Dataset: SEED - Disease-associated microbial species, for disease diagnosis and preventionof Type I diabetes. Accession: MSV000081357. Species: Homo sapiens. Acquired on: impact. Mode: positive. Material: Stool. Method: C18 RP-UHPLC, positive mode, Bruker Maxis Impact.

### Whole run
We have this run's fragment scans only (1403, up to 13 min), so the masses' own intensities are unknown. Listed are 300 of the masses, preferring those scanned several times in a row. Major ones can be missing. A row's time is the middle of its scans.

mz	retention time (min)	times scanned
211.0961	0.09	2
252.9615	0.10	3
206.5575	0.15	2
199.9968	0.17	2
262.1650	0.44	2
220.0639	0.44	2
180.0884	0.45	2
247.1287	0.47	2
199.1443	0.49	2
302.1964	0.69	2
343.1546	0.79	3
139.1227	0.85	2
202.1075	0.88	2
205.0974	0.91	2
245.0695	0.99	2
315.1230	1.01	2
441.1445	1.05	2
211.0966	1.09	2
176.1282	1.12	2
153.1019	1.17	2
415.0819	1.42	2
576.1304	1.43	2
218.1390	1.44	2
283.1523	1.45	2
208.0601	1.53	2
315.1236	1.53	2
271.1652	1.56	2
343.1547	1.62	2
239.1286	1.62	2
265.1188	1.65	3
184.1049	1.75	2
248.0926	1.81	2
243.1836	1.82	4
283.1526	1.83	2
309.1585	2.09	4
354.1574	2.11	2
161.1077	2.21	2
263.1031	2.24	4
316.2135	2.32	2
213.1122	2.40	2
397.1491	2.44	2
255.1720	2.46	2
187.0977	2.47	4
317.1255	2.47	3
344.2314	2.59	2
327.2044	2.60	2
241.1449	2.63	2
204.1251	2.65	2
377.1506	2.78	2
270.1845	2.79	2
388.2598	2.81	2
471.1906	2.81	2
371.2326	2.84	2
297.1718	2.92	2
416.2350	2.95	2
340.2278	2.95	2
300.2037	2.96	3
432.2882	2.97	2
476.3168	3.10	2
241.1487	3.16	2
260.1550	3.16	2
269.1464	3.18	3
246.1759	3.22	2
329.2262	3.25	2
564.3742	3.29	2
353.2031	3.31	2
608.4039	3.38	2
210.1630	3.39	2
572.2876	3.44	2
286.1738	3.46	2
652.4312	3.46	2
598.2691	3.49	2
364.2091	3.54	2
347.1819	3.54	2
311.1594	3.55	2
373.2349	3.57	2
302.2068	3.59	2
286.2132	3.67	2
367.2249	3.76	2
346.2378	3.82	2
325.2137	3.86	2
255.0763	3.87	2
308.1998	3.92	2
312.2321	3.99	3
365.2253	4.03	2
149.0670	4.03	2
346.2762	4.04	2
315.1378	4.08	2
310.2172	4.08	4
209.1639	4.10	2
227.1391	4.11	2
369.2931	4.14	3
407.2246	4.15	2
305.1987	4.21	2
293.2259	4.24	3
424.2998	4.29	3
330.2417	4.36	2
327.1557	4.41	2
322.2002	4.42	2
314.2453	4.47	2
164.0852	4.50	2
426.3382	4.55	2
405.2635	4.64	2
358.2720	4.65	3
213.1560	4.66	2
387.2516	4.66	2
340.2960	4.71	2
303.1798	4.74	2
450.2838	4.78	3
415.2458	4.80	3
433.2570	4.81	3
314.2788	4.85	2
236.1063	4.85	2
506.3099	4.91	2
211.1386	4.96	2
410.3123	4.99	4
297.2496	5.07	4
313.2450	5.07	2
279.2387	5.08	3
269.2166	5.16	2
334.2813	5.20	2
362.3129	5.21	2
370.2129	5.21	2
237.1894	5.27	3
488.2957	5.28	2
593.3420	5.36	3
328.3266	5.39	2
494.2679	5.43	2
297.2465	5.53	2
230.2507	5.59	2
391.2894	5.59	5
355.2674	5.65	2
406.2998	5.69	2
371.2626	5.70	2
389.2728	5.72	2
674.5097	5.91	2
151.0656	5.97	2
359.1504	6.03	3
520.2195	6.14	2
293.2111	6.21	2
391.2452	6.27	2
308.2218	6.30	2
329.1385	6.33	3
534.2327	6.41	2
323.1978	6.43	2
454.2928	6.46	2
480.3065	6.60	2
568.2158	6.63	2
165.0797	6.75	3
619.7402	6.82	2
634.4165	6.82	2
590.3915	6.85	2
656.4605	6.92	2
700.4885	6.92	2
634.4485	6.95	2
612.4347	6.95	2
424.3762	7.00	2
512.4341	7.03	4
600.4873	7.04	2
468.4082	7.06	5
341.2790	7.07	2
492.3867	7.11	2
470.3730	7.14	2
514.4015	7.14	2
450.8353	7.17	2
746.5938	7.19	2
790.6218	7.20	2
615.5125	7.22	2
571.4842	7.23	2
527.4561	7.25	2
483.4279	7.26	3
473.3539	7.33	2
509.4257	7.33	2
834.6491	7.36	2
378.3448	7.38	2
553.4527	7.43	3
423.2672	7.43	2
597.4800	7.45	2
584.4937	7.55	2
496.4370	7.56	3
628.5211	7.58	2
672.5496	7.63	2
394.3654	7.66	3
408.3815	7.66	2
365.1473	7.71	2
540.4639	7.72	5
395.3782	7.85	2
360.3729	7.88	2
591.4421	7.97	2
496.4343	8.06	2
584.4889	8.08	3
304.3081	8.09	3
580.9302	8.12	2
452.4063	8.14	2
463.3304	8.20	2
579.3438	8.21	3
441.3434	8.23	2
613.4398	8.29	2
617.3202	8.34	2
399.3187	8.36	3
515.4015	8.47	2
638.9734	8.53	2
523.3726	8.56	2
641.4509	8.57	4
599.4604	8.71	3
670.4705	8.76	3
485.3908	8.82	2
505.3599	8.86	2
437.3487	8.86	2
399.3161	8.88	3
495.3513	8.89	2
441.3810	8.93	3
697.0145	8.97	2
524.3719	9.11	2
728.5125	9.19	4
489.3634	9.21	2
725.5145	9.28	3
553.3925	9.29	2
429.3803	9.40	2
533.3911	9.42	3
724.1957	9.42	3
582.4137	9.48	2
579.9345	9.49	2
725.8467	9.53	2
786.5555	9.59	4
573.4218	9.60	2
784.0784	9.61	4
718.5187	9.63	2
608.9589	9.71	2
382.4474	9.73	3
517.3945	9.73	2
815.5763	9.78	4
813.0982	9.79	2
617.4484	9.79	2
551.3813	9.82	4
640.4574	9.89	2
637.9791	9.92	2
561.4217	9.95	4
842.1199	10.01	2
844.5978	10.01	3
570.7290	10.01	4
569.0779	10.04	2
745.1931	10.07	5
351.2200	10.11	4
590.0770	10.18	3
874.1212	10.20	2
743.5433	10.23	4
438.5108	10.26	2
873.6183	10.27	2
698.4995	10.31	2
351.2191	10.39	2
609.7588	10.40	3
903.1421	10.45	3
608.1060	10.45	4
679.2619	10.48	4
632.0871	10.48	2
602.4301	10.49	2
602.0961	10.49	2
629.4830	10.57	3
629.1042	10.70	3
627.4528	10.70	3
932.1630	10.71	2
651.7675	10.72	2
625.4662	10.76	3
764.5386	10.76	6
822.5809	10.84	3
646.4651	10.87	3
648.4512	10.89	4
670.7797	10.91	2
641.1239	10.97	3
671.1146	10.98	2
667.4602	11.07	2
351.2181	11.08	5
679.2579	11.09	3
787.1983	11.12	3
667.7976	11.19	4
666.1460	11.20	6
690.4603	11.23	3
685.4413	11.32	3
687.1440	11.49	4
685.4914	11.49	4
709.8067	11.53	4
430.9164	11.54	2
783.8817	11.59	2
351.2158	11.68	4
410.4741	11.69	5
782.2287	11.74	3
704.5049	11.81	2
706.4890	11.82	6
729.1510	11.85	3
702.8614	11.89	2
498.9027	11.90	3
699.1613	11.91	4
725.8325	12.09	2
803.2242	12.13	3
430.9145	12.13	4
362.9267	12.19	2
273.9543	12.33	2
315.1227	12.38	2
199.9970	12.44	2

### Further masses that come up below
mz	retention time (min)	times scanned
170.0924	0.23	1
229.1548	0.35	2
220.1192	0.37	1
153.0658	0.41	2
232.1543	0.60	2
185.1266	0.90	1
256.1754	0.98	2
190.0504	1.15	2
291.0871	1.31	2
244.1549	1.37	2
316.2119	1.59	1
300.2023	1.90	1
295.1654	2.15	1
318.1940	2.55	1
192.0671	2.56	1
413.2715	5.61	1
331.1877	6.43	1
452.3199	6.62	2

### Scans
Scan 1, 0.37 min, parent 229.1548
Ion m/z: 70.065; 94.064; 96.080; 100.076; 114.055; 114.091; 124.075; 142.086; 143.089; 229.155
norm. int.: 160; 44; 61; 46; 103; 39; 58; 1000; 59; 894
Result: Tentatively Tmap, CC(C(=O)N1CCCC1C(=O)[O-])[N+](C)(C)C (C11H21N2O3, [M]+). Estimated probability 0.67.
Candidates, with the chance of each:
Tmap, CC(C(=O)N1CCCC1C(=O)[O-])[N+](C)(C)C as [M]+: 67%
C[N+](C)(C)CCC(=O)N1CCCC1C(=O)O as [M]+ (in silico): 3%
other: 30%
Peak formulas, by exact mass:
229.155 = C11H21N2O3+ precursor
142.086 = C7H12NO2+ (C4H9NO lost)
124.075 = C7H10NO+
114.055 = C5H8NO2+
100.076 = C5H10NO+
96.080 = C6H10N+
94.064 = C6H8N+
70.065 = C4H8N+

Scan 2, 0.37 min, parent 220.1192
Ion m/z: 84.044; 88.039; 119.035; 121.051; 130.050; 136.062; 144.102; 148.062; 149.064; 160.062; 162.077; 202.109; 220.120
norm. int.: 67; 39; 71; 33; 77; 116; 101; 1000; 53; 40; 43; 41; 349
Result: Tentatively Zeatin, CC(=CCNc1nc[nH]c2ncnc1-2)CO (C10H13N5O, [M+H]+). Estimated probability 0.57. Class: Imidazopyrimidines.
Candidates for C10H13N5O [M+H]+, with the chance of each:
Zeatin, CC(=CCNc1nc[nH]c2ncnc1-2)CO: 57%
3-ethyl-1-(7H-purin-6-yl)azetidin-3-ol, CCC1(O)CN(c2ncnc3nc[nH]c23)C1: 9%
other: 34%
Peak formulas, by exact mass:
220.120 = C10H14N5O+ precursor
202.109 = C10H12N5+ (H2O lost)
162.077 = C7H8N5+ (C3H6O lost)
160.062 = C7H6N5+ (C3H8O lost)
148.062 = C6H6N5+ (C4H8O lost)
136.062 = C5H6N5+ (C5H8O lost)
119.035 = C5H3N4+
84.044 = C4H6NO+

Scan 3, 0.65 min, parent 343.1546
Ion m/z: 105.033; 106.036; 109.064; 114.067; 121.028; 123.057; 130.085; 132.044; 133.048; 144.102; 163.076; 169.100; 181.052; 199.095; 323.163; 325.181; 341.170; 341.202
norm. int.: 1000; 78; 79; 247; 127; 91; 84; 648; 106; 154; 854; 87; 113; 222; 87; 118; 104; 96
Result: [M+H]+ of C20H22O5; a weak lead is Di(propylene glycol) dibenzoate, CC(COCC(C)OC(=O)c1ccccc1)OC(=O)c1ccccc1 or something close to it. Estimated probability 0.64.
Candidates for C20H22O5 [M+H]+, with the chance of each:
Di(propylene glycol) dibenzoate, CC(COCC(C)OC(=O)c1ccccc1)OC(=O)c1ccccc1: 43%
2-(2-benzoyloxypropoxy)propyl benzoate, CC(COC(=O)c1ccccc1)OCC(C)OC(=O)c1ccccc1: 24%
3-(3-benzoyloxypropoxy)propyl benzoate, O=C(OCCCOCCCOC(=O)c1ccccc1)c1ccccc1: 12%
3-(2-benzoyloxypropoxy)propyl benzoate, CC(COCCCOC(=O)c1ccccc1)OC(=O)c1ccccc1: 5%
other: 16%
Peak formulas, by exact mass:
199.095 = C10H15O4+
181.052 = C9H9O4+
169.100 = C13H13+
163.076 = C10H11O2+
121.028 = C7H5O2+
109.064 = C7H9O+
105.033 = C7H5O+

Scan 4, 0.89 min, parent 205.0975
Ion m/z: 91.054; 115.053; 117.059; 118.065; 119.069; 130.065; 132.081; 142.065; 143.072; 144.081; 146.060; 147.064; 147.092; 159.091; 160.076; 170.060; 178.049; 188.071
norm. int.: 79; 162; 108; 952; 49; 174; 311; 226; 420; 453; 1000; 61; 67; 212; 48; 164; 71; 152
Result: Putatively Tryptophan (C11H12N2O2, [M+H]+): O=C(O)C(N)Cc1c[nH]c2ccccc12. (Organoheterocyclic compounds / Indoles and derivatives).
Peak formulas, by exact mass:
188.071 = C11H10NO2+ (NH3 lost)
170.060 = C11H8NO+ (H2O + NH3 lost)
159.091 = C10H11N2+ tryptophan immonium
146.060 = C9H8NO+ (C2H5NO lost)
144.081 = C10H10N+ (CH3NO2 lost)
142.065 = C10H8N+ (CH5NO2 lost)
132.081 = C9H10N+ (*Cc1c[nH]c2ccccc12)
130.065 = C9H8N+ indolylmethyl (quinolinium)
118.065 = C8H8N+ (*c1c[nH]c2ccccc12)
115.053 = C9H7+ (C2H6N2O2 lost)
91.054 = C7H7+

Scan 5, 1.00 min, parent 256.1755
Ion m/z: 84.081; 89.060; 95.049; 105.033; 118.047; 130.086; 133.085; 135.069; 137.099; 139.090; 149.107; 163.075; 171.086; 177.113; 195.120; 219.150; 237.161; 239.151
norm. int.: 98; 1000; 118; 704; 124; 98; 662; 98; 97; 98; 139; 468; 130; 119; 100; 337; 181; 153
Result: Tentatively pentaethylene glycol, OCCOCCOCCOCCOCCO (C10H22O6, [M+NH4]+). This scan alone may not settle the call. Estimated probability 0.52.
Candidates for C10H22O6 [M+NH4]+, with the chance of each:
pentaethylene glycol, OCCOCCOCCOCCOCCO: 52%
2-[1-[1-[1-(2-hydroxyethoxy)ethoxy]ethoxy]ethoxy]ethanol, CC(OCCO)OC(C)OC(C)OCCO: 3%
other: 45%
Peak formulas, by exact mass:
239.151 = C10H23O6+ (NH3 lost)
177.113 = C8H17O4+
133.085 = C6H13O3+
105.033 = C7H5O+
95.049 = C6H7O+
89.060 = C4H9O2+

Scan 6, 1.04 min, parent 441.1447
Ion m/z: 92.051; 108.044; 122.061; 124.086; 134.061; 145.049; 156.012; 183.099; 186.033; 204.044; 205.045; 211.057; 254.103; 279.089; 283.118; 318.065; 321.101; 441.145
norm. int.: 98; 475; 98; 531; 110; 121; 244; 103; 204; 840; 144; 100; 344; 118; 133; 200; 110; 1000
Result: [M+H]+ of C18H24N4O7S, probably Cc1cc(C)nc(NS(=O)(=O)c2ccc(NC3OC(CO)C(O)C(O)C3O)cc2)n1. Estimated probability 0.74. Class: Benzene and substituted derivatives.
Candidates for C18H24N4O7S [M+H]+, with the chance of each:
Cc1cc(C)nc(NS(=O)(=O)c2ccc(NC3OC(CO)C(O)C(O)C3O)cc2)n1: 74%
other: 26%
Peak formulas, by exact mass:
441.145 = C18H25N4O7S+ precursor
318.065 = C12H16NO7S+ (*S(=O)(=O)c1ccc(NC2OC(CO)C(O)C(O)C2O)cc1)
183.099 = C5H15N2O5+
156.012 = C6H6NO2S+
145.049 = C6H9O4+
134.061 = C8H8NO+
124.086 = C6H10N3+ (*Nc1nc(C)cc(C)n1)
122.061 = C7H8NO+
108.044 = C6H6NO+
92.051 = C6H6N+

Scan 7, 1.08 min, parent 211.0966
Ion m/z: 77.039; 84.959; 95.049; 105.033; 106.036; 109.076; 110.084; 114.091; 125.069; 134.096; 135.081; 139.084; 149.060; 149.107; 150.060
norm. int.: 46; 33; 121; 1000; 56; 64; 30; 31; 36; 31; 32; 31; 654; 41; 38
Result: [M+H]+ of C11H14O4; a weak lead is 2-(2-Hydroxyethoxy)ethyl benzoate, O=C(OCCOCCO)c1ccccc1 or something close to it. Estimated probability 0.52. Class: Benzene and substituted derivatives.
Candidates for C11H14O4 [M+H]+, with the chance of each:
2-(2-Hydroxyethoxy)ethyl benzoate, O=C(OCCOCCO)c1ccccc1: 43%
other: 57%
Peak formulas, by exact mass:
149.060 = C9H9O2+ (C2H6O2 lost)
105.033 = C7H5O+
95.049 = C6H7O+
77.039 = C6H5+

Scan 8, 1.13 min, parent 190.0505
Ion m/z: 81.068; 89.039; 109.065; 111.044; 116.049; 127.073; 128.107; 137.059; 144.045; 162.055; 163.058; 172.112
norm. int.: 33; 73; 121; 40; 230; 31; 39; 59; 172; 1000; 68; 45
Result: [M+H]+ of C10H7NO3. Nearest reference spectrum Kynurenic acid, C(=O)(O)c1cc(=O)c2ccccc2[nH]1; the fit is partial, so an isomer is as likely. Belongs to Organoheterocyclic compounds / Quinolines and derivatives.
Peak formulas, by exact mass:
162.055 = C9H8NO2+ (CO lost)
144.045 = C9H6NO+ (CH2O2 lost)
116.049 = C8H6N+ (C2H2O3 lost)
89.039 = C7H5+

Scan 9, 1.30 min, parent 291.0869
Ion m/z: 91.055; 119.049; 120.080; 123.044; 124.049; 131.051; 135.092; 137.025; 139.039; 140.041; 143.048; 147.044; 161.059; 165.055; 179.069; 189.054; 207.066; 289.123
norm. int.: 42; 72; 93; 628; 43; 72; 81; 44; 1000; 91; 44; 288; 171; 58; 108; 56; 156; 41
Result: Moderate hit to epicatechin, Oc1cc(O)c2c(c1)OC(c1ccc(O)c(O)c1)C(O)C2; C15H14O6 as [M+H]+. The formula is firmer than the structure. The spectrum does not separate it from 3`,4,4`,5,7-Pentahydroxyflavan (Oc1cc(O)c2c(c1)OC(c1ccc(O)c(O)c1)CC2O). (Phenylpropanoids and polyketides / Flavonoids).
Peak formulas, by exact mass:
207.066 = C11H11O4+ (C4H4O2 lost)
189.054 = C11H9O3+
179.069 = C10H11O3+
165.055 = C9H9O3+
161.059 = C10H9O2+
147.044 = C9H7O2+
143.048 = C10H7O+
139.039 = C7H7O3+
137.025 = C7H5O3+
131.051 = C9H7O+
123.044 = C7H7O2+
119.049 = C8H7O+

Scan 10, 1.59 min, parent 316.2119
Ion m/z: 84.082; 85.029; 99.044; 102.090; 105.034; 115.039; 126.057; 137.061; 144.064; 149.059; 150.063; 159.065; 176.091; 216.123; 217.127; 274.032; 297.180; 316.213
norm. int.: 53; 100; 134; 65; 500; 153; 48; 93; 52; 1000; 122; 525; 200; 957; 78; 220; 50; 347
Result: [M+H]+ of C16H29NO5; a weak lead is COC(=O)CCC(=O)OCCN1C(C)(C)CC(O)CC1(C)C or something close to it. Estimated probability 0.52.
Candidates for C16H29NO5 [M+H]+, with the chance of each:
COC(=O)CCC(=O)OCCN1C(C)(C)CC(O)CC1(C)C: 41%
C=C(CC(=O)OC)OOCCN1C(C)(C)CC(O)CC1(C)C: 7%
COC(=O)CCC(=O)OCCN1C(C)(C)CCC(O)C1(C)C: 5%
other: 47%
Peak formulas, by exact mass:
316.213 = C16H30NO5+ precursor
216.123 = C10H18NO4+
176.091 = C7H14NO4+
159.065 = C7H11O4+
149.059 = C9H9O2+
144.064 = C6H10NO3+
137.061 = C8H9O2+
115.039 = C5H7O3+
105.034 = C7H5O+
102.090 = C5H12NO+
99.044 = C5H7O2+
85.029 = C4H5O2+
84.082 = C5H10N+

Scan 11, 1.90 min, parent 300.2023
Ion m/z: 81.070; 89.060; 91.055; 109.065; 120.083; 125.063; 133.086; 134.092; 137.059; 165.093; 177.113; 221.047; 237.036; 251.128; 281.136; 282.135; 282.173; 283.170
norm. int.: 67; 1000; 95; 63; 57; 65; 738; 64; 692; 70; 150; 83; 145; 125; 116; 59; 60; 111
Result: [M+NH4]+ of C12H26O7, probably Hexaethylene glycol, OCCOCCOCCOCCOCCOCCO. Estimated probability 0.82. Class: Organooxygen compounds. This scan alone may not settle the call.
Candidates for C12H26O7 [M+NH4]+, with the chance of each:
Hexaethylene glycol, OCCOCCOCCOCCOCCOCCO: 82%
other: 18%
Peak formulas, by exact mass:
165.093 = C10H13O2+
137.059 = C8H9O2+
133.086 = C6H13O3+ (*CCOCCOCCO)
109.065 = C7H9O+
91.055 = C7H7+
89.060 = C4H9O2+ (*CCOCCO)
81.070 = C6H9+

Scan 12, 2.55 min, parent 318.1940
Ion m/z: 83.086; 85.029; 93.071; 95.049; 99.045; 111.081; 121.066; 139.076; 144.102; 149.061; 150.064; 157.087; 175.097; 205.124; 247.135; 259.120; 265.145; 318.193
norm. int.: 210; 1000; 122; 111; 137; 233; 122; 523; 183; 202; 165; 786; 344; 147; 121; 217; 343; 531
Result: Tentatively the lipid CAR 8:1;O2 (C15H27NO6, [M+H]+). Estimated probability 0.52.
Peak formulas, by exact mass:
318.193 = C15H28NO6+ precursor
265.145 = C15H21O4+ (2 H2O + NH3 lost)
259.120 = C12H19O6+ (C3H9N lost)
247.135 = C15H19O3+
205.124 = C13H17O2+
175.097 = C8H15O4+
157.087 = C8H13O3+
149.061 = C9H9O2+
144.102 = C7H14NO2+
139.076 = C8H11O2+
121.066 = C8H9O+
111.081 = C7H11O+
99.045 = C5H7O2+
95.049 = C6H7O+
93.071 = C7H9+
85.029 = C4H5O2+
83.086 = C6H11+

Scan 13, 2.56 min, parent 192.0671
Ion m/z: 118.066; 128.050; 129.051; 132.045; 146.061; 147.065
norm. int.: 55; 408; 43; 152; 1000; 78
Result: Neutral formula C10H9NO3 ([M+H]+); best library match (2-oxo-2,3-dihydro-1H-indol-3-yl)acetic acid, SMILES O=C(O)CC1C(O)=Nc2ccccc21. The isomer 2-oxo-1,2,3,4-tetrahydroquinoline-4-carboxylic acid (O=C1CC(C(=O)O)c2ccccc2N1) fits about as well. Class: Organoheterocyclic compounds > Indoles and derivatives.
Peak formulas, by exact mass:
146.061 = C9H8NO+ (CH2O2 lost)
132.045 = C8H6NO+ (C2H4O2 lost)
128.050 = C9H6N+ (CH2O2 + H2O lost)
118.066 = C8H8N+ (C2H2O3 lost)

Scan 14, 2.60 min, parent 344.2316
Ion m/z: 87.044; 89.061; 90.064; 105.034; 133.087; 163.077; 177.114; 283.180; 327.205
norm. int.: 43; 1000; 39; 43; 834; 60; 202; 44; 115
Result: [M+NH4]+ of C14H30O8; probably heptaethylene glycol, OCCOCCOCCOCCOCCOCCOCCO or a near isomer. This scan alone may not settle the call. Estimated probability 0.78.
Candidates for C14H30O8 [M+NH4]+, with the chance of each:
heptaethylene glycol, OCCOCCOCCOCCOCCOCCOCCO: 40%
other: 60%
Peak formulas, by exact mass:
327.205 = C14H31O8+ (NH3 lost)
177.114 = C8H17O4+
163.077 = C10H11O2+
133.087 = C6H13O3+
105.034 = C7H5O+
89.061 = C4H9O2+
87.044 = C4H7O2+

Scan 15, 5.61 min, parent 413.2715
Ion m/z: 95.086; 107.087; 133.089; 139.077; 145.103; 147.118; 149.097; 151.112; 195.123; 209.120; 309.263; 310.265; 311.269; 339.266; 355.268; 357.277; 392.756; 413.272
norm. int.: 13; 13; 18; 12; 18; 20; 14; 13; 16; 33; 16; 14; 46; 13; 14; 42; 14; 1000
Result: [M+Na]+ of C24H38O4; probably 12-Ketolithocholic acid, CC(CCC(=O)O)C1CCC2C3CCC4CC(O)CCC4(C)C3CC(=O)C12C or a near isomer. This scan alone may not settle the call. Estimated probability 0.73.
Candidates for C24H38O4 [M+Na]+, with the chance of each:
12-Ketolithocholic acid, CC(CCC(=O)O)C1CCC2C3CCC4CC(O)CCC4(C)C3CC(=O)C12C: 39%
3a,7k-chenodeoxy-cholic-acid, CC(CCC(=O)O)C1CCC2C3C(=O)CC4CC(O)CCC4(C)C3CCC12C: 8%
7beta-Hydroxy-12-oxo-5beta-cholan-24-oic Acid, CC(CCC(=O)O)C1CCC2C3C(O)CC4CCCCC4(C)C3CC(=O)C12C: 3%
other: 50%
Peak formulas, by exact mass:
339.266 = C22H36NaO+ (C2H2O3 lost)
151.112 = C10H15O+
149.097 = C10H13O+
147.118 = C11H15+
145.103 = C11H13+
139.077 = C8H11O2+
107.087 = C8H11+
95.086 = C7H11+

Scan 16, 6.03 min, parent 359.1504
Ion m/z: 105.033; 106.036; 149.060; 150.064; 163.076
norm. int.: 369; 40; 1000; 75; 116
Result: [M+H]+ of C20H22O6, probably Triethylene glycol dibenzoate, O=C(OCCOCCOCCOC(=O)c1ccccc1)c1ccccc1. Estimated probability 0.88.
Candidates for C20H22O6 [M+H]+, with the chance of each:
Triethylene glycol dibenzoate, O=C(OCCOCCOCCOC(=O)c1ccccc1)c1ccccc1: 88%
other: 12%
Peak formulas, by exact mass:
163.076 = C10H11O2+
149.060 = C9H9O2+ (*CCOC(=O)c1ccccc1)
105.033 = C7H5O+ benzoyl

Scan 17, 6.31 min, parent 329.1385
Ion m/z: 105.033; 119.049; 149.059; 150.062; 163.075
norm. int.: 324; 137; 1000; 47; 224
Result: Tentatively 2-(2-benzoyloxyethoxy)ethyl 4-methylbenzoate, Cc1ccc(C(=O)OCCOCCOC(=O)c2ccccc2)cc1 (C19H20O5, [M+H]+). Estimated probability 0.60. Class: Benzene and substituted derivatives.
Candidates for C19H20O5 [M+H]+, with the chance of each:
2-(2-benzoyloxyethoxy)ethyl 4-methylbenzoate, Cc1ccc(C(=O)OCCOCCOC(=O)c2ccccc2)cc1: 60%
other: 40%
Peak formulas, by exact mass:
163.075 = C10H11O2+
149.059 = C9H9O2+
119.049 = C8H7O+
105.033 = C7H5O+

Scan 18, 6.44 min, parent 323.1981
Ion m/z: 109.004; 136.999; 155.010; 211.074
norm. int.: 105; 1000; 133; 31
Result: [M+H]+ of C15H31O5P, probably butyl 3-dibutoxyphosphorylpropanoate, CCCCOC(=O)CCP(=O)(OCCCC)OCCCC. Estimated probability 0.72. Class: Organic phosphonic acids and derivatives.
Candidates for C15H31O5P [M+H]+, with the chance of each:
butyl 3-dibutoxyphosphorylpropanoate, CCCCOC(=O)CCP(=O)(OCCCC)OCCCC: 72%
other: 28%
Peak formulas, by exact mass:
155.010 = C3H8O5P+
136.999 = C3H6O4P+
109.004 = C2H6O3P+

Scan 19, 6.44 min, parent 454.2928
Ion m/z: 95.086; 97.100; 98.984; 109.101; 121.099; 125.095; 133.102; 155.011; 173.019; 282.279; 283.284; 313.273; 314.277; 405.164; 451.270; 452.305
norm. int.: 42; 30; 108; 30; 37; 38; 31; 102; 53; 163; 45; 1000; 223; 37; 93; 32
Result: Fragments are those of a lysophosphatidylethanolamine. Mass fits LPE 16:0, C21H44NO7P, as [M+H]+. The spectrum gives chain length, not branching or attachment site.
Peak formulas, by exact mass:
313.273 = C19H37O3+
282.279 = C18H36NO+
155.011 = C3H8O5P+
98.984 = H4O4P+
95.086 = C7H11+

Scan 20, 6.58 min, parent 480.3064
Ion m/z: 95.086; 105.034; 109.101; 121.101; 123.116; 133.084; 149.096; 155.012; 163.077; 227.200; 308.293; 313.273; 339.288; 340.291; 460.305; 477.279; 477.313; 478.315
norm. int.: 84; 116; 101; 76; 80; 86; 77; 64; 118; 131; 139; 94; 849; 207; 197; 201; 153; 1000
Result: Level 3: LPE 18:1 | C23H46NO7P | [M+H]+.
Peak formulas, by exact mass:
339.288 = C21H39O3+
313.273 = C19H37O3+
308.293 = C20H38NO+
227.200 = C14H27O2+
163.077 = C10H11O2+
149.096 = C10H13O+
123.116 = C9H15+
121.101 = C9H13+
109.101 = C8H13+
105.034 = C7H5O+
95.086 = C7H11+

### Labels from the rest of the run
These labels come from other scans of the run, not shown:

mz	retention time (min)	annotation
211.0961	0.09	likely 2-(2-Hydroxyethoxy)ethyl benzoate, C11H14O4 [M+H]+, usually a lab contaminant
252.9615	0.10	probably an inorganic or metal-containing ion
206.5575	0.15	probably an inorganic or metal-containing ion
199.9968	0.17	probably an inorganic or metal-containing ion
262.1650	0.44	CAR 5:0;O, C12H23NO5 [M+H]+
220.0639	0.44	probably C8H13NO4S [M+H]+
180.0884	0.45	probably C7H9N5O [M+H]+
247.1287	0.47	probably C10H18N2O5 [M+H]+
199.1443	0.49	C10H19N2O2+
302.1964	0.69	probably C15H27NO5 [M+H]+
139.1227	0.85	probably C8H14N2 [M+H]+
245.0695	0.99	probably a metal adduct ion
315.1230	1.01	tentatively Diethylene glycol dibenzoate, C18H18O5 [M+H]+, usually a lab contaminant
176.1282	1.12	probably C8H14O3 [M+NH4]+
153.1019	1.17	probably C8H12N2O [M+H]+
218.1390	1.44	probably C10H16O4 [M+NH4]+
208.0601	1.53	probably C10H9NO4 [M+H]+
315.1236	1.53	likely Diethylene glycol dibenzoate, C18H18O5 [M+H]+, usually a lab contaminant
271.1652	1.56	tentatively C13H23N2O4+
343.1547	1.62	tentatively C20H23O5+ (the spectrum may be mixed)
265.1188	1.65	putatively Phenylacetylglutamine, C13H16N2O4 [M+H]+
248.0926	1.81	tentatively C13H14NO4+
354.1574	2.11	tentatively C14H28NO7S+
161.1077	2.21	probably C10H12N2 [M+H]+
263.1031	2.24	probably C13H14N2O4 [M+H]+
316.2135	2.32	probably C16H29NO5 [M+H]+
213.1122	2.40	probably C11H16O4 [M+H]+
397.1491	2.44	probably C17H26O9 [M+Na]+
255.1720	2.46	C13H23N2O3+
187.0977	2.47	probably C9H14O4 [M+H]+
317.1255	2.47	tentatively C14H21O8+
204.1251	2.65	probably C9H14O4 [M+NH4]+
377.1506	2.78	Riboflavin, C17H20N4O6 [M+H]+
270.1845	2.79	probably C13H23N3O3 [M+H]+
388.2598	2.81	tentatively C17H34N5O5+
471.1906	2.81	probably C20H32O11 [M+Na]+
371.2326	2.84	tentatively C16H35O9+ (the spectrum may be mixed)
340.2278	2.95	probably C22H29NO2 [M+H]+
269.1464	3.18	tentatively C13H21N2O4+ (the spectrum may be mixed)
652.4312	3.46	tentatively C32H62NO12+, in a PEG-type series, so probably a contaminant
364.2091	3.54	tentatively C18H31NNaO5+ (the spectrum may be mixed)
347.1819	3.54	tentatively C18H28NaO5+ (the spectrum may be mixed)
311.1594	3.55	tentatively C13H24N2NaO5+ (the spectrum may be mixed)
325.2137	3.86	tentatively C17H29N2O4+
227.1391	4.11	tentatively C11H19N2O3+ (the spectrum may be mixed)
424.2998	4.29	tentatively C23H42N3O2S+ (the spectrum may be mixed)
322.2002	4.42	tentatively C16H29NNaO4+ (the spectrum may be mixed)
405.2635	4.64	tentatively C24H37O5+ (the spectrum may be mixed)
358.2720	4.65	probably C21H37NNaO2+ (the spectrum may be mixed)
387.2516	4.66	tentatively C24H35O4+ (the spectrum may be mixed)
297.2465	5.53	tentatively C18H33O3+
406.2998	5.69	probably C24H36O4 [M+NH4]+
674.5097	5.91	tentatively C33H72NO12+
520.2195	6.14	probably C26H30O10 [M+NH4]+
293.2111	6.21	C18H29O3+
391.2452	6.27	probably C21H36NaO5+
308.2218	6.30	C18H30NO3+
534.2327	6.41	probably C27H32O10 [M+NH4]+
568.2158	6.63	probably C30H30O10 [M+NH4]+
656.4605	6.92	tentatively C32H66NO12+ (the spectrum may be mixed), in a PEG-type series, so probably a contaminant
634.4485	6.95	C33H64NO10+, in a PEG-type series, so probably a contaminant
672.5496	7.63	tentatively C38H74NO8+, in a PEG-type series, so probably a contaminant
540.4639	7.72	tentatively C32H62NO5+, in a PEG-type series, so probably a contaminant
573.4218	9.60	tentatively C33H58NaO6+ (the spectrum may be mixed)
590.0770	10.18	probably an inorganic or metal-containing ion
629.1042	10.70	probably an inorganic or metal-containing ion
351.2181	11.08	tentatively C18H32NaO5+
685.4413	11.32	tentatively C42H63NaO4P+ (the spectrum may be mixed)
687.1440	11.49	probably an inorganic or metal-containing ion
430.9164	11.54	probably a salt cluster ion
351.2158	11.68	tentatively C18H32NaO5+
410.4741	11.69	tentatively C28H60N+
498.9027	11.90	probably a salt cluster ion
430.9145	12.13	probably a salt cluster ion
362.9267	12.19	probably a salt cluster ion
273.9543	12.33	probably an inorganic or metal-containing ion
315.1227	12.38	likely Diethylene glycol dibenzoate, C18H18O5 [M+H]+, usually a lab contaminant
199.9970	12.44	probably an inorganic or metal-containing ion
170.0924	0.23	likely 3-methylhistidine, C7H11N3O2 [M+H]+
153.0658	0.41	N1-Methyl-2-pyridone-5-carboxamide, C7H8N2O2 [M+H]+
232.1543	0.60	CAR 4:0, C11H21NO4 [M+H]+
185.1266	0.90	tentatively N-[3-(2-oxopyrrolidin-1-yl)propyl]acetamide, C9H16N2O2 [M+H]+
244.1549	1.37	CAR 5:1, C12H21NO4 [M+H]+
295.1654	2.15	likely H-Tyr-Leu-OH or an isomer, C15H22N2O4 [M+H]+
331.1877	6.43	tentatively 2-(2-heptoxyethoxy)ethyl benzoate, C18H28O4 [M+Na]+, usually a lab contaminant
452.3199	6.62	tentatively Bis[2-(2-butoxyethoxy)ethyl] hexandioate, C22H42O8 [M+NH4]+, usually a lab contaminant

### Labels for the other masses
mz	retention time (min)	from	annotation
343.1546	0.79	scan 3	tentatively Di(propylene glycol) dibenzoate or an isomer, C20H22O5 [M+H]+, usually a lab contaminant
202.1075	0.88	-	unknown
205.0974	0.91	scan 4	putatively Tryptophan, C11H12N2O2 [M+H]+
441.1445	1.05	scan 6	likely Cc1cc(C)nc(NS(=O)(=O)c2ccc(NC3OC(CO)C(O)C(O)C3O)cc2)n1, C18H24N4O7S [M+H]+
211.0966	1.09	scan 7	tentatively 2-(2-Hydroxyethoxy)ethyl benzoate or an isomer, C11H14O4 [M+H]+, usually a lab contaminant
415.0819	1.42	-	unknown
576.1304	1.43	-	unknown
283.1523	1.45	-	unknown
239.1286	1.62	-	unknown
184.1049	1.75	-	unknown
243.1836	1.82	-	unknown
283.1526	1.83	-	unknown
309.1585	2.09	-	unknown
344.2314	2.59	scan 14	likely heptaethylene glycol or an isomer, C14H30O8 [M+NH4]+, usually a lab contaminant
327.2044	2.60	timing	probably [M+H]+ of the molecule that gives 344.2314 (likely heptaethylene glycol or an isomer), usually a lab contaminant
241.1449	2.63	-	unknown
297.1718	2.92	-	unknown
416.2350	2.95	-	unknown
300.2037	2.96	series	probably a PEG-type polymer or detergent, one of a series with steps of C2H4O
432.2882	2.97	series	probably a PEG-type polymer or detergent, one of a series with steps of C2H4O
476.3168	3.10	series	probably a PEG-type polymer or detergent, one of a series with steps of C2H4O
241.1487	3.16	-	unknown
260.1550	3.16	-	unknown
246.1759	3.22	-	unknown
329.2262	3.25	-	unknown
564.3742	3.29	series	probably a PEG-type polymer or detergent, one of a series with steps of C2H4O
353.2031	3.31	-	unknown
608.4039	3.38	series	probably a PEG-type polymer or detergent, one of a series with steps of C2H4O
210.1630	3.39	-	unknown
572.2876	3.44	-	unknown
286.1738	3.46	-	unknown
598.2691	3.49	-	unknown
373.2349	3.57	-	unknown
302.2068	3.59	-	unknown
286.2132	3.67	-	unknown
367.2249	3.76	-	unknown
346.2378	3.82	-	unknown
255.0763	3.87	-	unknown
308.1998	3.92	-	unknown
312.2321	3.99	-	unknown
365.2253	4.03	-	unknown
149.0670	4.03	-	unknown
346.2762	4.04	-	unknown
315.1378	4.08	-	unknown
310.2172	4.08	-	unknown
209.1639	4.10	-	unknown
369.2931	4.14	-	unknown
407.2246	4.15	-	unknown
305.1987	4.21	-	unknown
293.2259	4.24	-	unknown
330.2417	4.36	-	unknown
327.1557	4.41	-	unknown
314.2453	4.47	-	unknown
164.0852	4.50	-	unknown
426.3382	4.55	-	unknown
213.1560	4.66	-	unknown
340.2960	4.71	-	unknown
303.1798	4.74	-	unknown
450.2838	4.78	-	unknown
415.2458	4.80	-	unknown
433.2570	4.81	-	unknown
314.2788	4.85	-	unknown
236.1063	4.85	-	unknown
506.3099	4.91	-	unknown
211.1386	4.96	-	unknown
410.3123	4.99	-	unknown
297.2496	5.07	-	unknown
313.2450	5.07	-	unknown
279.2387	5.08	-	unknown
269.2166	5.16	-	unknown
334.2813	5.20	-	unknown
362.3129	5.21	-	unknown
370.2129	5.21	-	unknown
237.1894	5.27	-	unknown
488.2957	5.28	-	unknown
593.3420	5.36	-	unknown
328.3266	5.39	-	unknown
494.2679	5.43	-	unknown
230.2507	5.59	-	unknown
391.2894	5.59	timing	probably [M+H]+ of the molecule that gives 413.2715 (likely 12-Ketolithocholic acid or an isomer)
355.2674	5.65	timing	probably [M+H-2H2O]+ of the molecule that gives 413.2715 (likely 12-Ketolithocholic acid or an isomer)
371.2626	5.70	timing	probably [M+H-H2O]+ of the molecule that gives 406.2998 (C24H36O4)
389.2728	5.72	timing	probably [M+H]+ of the molecule that gives 406.2998 (C24H36O4)
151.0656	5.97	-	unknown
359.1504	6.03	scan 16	likely Triethylene glycol dibenzoate, C20H22O6 [M+H]+, usually a lab contaminant
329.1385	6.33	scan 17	tentatively 2-(2-benzoyloxyethoxy)ethyl 4-methylbenzoate, C19H20O5 [M+H]+, usually a lab contaminant
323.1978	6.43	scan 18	likely butyl 3-dibutoxyphosphorylpropanoate, C15H31O5P [M+H]+, usually a lab contaminant
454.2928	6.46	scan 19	LPE 16:0, C21H44NO7P [M+H]+
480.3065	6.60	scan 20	LPE 18:1, C23H46NO7P [M+H]+
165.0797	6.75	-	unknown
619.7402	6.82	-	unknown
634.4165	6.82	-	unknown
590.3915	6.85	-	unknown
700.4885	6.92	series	probably a PEG-type polymer or detergent, one of a series with steps of C2H4O
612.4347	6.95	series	probably a PEG-type polymer or detergent, one of a series with steps of C2H4O
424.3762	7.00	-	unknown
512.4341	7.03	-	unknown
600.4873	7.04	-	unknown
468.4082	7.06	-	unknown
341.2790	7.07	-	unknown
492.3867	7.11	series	probably a PEG-type polymer or detergent, one of a series with steps of C2H4O
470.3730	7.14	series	probably a PEG-type polymer or detergent, one of a series with steps of C2H4O
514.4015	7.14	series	probably a PEG-type polymer or detergent, one of a series with steps of C2H4O
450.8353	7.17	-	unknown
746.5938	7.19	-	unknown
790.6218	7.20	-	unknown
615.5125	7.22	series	probably a PEG-type polymer or detergent, one of a series with steps of C2H4O
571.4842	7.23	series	probably a PEG-type polymer or detergent, one of a series with steps of C2H4O
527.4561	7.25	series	probably a PEG-type polymer or detergent, one of a series with steps of C2H4O
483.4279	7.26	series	probably a PEG-type polymer or detergent, one of a series with steps of C2H4O
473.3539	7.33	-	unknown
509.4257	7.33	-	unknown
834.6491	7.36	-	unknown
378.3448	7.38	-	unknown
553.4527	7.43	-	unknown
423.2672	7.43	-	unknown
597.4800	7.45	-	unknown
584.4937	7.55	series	probably a PEG-type polymer or detergent, one of a series with steps of C2H4O
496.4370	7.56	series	probably a PEG-type polymer or detergent, one of a series with steps of C2H4O
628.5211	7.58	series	probably a PEG-type polymer or detergent, one of a series with steps of C2H4O
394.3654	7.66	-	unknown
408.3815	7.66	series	probably a PEG-type polymer or detergent, one of a series with steps of C2H4O
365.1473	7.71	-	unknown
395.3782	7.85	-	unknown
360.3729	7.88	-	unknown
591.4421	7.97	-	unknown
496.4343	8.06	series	probably a PEG-type polymer or detergent, one of a series with steps of C2H4O
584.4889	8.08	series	probably a PEG-type polymer or detergent, one of a series with steps of C2H4O
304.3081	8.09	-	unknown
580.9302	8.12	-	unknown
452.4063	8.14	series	probably a PEG-type polymer or detergent, one of a series with steps of C2H4O
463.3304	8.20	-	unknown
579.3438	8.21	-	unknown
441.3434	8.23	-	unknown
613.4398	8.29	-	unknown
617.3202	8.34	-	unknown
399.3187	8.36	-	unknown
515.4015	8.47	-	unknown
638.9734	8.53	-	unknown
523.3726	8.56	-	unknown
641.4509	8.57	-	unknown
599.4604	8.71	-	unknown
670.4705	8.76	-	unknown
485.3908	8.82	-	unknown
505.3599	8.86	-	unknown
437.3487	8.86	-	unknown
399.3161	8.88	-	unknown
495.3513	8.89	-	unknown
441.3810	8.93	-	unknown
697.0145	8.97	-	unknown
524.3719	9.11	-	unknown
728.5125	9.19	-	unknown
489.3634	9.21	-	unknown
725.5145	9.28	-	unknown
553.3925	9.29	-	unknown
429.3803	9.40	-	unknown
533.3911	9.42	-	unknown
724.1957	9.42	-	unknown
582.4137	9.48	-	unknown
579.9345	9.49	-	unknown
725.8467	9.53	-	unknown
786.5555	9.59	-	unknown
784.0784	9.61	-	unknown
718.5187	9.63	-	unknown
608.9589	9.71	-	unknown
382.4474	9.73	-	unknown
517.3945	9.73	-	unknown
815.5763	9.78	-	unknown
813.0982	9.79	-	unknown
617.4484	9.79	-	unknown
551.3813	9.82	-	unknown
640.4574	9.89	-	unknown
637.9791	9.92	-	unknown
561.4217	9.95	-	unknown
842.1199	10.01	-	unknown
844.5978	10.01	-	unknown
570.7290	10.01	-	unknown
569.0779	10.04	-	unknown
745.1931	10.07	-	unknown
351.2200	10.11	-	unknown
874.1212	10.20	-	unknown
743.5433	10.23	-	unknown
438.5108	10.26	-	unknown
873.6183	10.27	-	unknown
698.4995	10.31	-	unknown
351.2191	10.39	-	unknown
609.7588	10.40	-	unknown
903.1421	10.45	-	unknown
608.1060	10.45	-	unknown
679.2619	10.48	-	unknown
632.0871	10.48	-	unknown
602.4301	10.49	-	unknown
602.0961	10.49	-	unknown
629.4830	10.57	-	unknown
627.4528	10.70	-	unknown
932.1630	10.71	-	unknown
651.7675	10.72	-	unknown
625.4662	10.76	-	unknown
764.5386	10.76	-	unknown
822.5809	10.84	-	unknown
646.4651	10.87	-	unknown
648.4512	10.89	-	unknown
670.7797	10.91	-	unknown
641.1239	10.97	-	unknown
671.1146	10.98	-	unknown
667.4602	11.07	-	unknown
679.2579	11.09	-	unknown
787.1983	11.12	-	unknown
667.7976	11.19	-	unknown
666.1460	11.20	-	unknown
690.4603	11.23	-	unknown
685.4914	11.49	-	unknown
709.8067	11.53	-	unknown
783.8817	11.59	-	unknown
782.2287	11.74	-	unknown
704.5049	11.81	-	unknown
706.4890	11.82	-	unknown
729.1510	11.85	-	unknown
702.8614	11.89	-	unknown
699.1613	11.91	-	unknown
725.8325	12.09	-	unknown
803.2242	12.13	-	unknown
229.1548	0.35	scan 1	tentatively Tmap, C11H21N2O3 [M]+
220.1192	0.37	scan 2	tentatively Zeatin, C10H13N5O [M+H]+
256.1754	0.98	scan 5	tentatively pentaethylene glycol, C10H22O6 [M+NH4]+, usually a lab contaminant
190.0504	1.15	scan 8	tentatively Kynurenic acid or an isomer, C10H7NO3 [M+H]+
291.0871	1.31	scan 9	tentatively epicatechin or an isomer, C15H14O6 [M+H]+
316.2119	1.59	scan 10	tentatively COC(=O)CCC(=O)OCCN1C(C)(C)CC(O)CC1(C)C or an isomer, C16H29NO5 [M+H]+, usually a lab contaminant
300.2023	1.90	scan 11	likely Hexaethylene glycol, C12H26O7 [M+NH4]+, usually a lab contaminant
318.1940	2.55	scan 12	tentatively CAR 8:1;O2, C15H27NO6 [M+H]+
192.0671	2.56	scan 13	putatively (2-oxo-2,3-dihydro-1H-indol-3-yl)acetic acid or an isomer, C10H9NO3 [M+H]+
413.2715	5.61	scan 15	likely 12-Ketolithocholic acid or an isomer, C24H38O4 [M+Na]+

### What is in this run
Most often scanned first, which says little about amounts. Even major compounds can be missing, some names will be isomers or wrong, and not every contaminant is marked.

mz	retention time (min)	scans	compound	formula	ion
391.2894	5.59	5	likely 12-Ketolithocholic acid or an isomer	C24H38O4	probably [M+H]+
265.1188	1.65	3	putatively Phenylacetylglutamine	C13H16N2O4	[M+H]+
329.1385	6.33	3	tentatively 2-(2-benzoyloxyethoxy)ethyl 4-methylbenzoate, usually a lab contaminant	C19H20O5	[M+H]+
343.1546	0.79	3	tentatively Di(propylene glycol) dibenzoate or an isomer, usually a lab contaminant	C20H22O5	[M+H]+
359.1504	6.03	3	likely Triethylene glycol dibenzoate, usually a lab contaminant	C20H22O6	[M+H]+
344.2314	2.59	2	likely heptaethylene glycol or an isomer, usually a lab contaminant	C14H30O8	[M+NH4]+
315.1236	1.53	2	likely Diethylene glycol dibenzoate, usually a lab contaminant	C18H18O5	[M+H]+
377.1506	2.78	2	Riboflavin	C17H20N4O6	[M+H]+
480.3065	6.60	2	LPE 18:1	C23H46NO7P	[M+H]+
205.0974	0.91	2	putatively Tryptophan	C11H12N2O2	[M+H]+
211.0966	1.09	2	tentatively 2-(2-Hydroxyethoxy)ethyl benzoate or an isomer, usually a lab contaminant	C11H14O4	[M+H]+
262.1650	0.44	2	CAR 5:0;O	C12H23NO5	[M+H]+
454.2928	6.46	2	LPE 16:0	C21H44NO7P	[M+H]+
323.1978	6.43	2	likely butyl 3-dibutoxyphosphorylpropanoate, usually a lab contaminant	C15H31O5P	[M+H]+
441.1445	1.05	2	likely Cc1cc(C)nc(NS(=O)(=O)c2ccc(NC3OC(CO)C(O)C(O)C3O)cc2)n1	C18H24N4O7S	[M+H]+
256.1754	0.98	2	tentatively pentaethylene glycol, usually a lab contaminant	C10H22O6	[M+NH4]+
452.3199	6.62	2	tentatively Bis[2-(2-butoxyethoxy)ethyl] hexandioate, usually a lab contaminant	C22H42O8	[M+NH4]+
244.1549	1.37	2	CAR 5:1	C12H21NO4	[M+H]+
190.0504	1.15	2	tentatively Kynurenic acid or an isomer	C10H7NO3	[M+H]+
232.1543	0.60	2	CAR 4:0	C11H21NO4	[M+H]+
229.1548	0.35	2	tentatively Tmap	C11H21N2O3	[M]+
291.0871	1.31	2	tentatively epicatechin or an isomer	C15H14O6	[M+H]+
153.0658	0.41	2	N1-Methyl-2-pyridone-5-carboxamide	C7H8N2O2	[M+H]+
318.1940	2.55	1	tentatively CAR 8:1;O2	C15H27NO6	[M+H]+
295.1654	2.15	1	likely H-Tyr-Leu-OH or an isomer	C15H22N2O4	[M+H]+
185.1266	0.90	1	tentatively N-[3-(2-oxopyrrolidin-1-yl)propyl]acetamide	C9H16N2O2	[M+H]+
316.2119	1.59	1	tentatively COC(=O)CCC(=O)OCCN1C(C)(C)CC(O)CC1(C)C or an isomer, usually a lab contaminant	C16H29NO5	[M+H]+
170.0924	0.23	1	likely 3-methylhistidine	C7H11N3O2	[M+H]+
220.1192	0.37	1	tentatively Zeatin	C10H13N5O	[M+H]+
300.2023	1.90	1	likely Hexaethylene glycol, usually a lab contaminant	C12H26O7	[M+NH4]+
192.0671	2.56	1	putatively (2-oxo-2,3-dihydro-1H-indol-3-yl)acetic acid or an isomer	C10H9NO3	[M+H]+
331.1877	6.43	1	tentatively 2-(2-heptoxyethoxy)ethyl benzoate, usually a lab contaminant	C18H28O4	[M+Na]+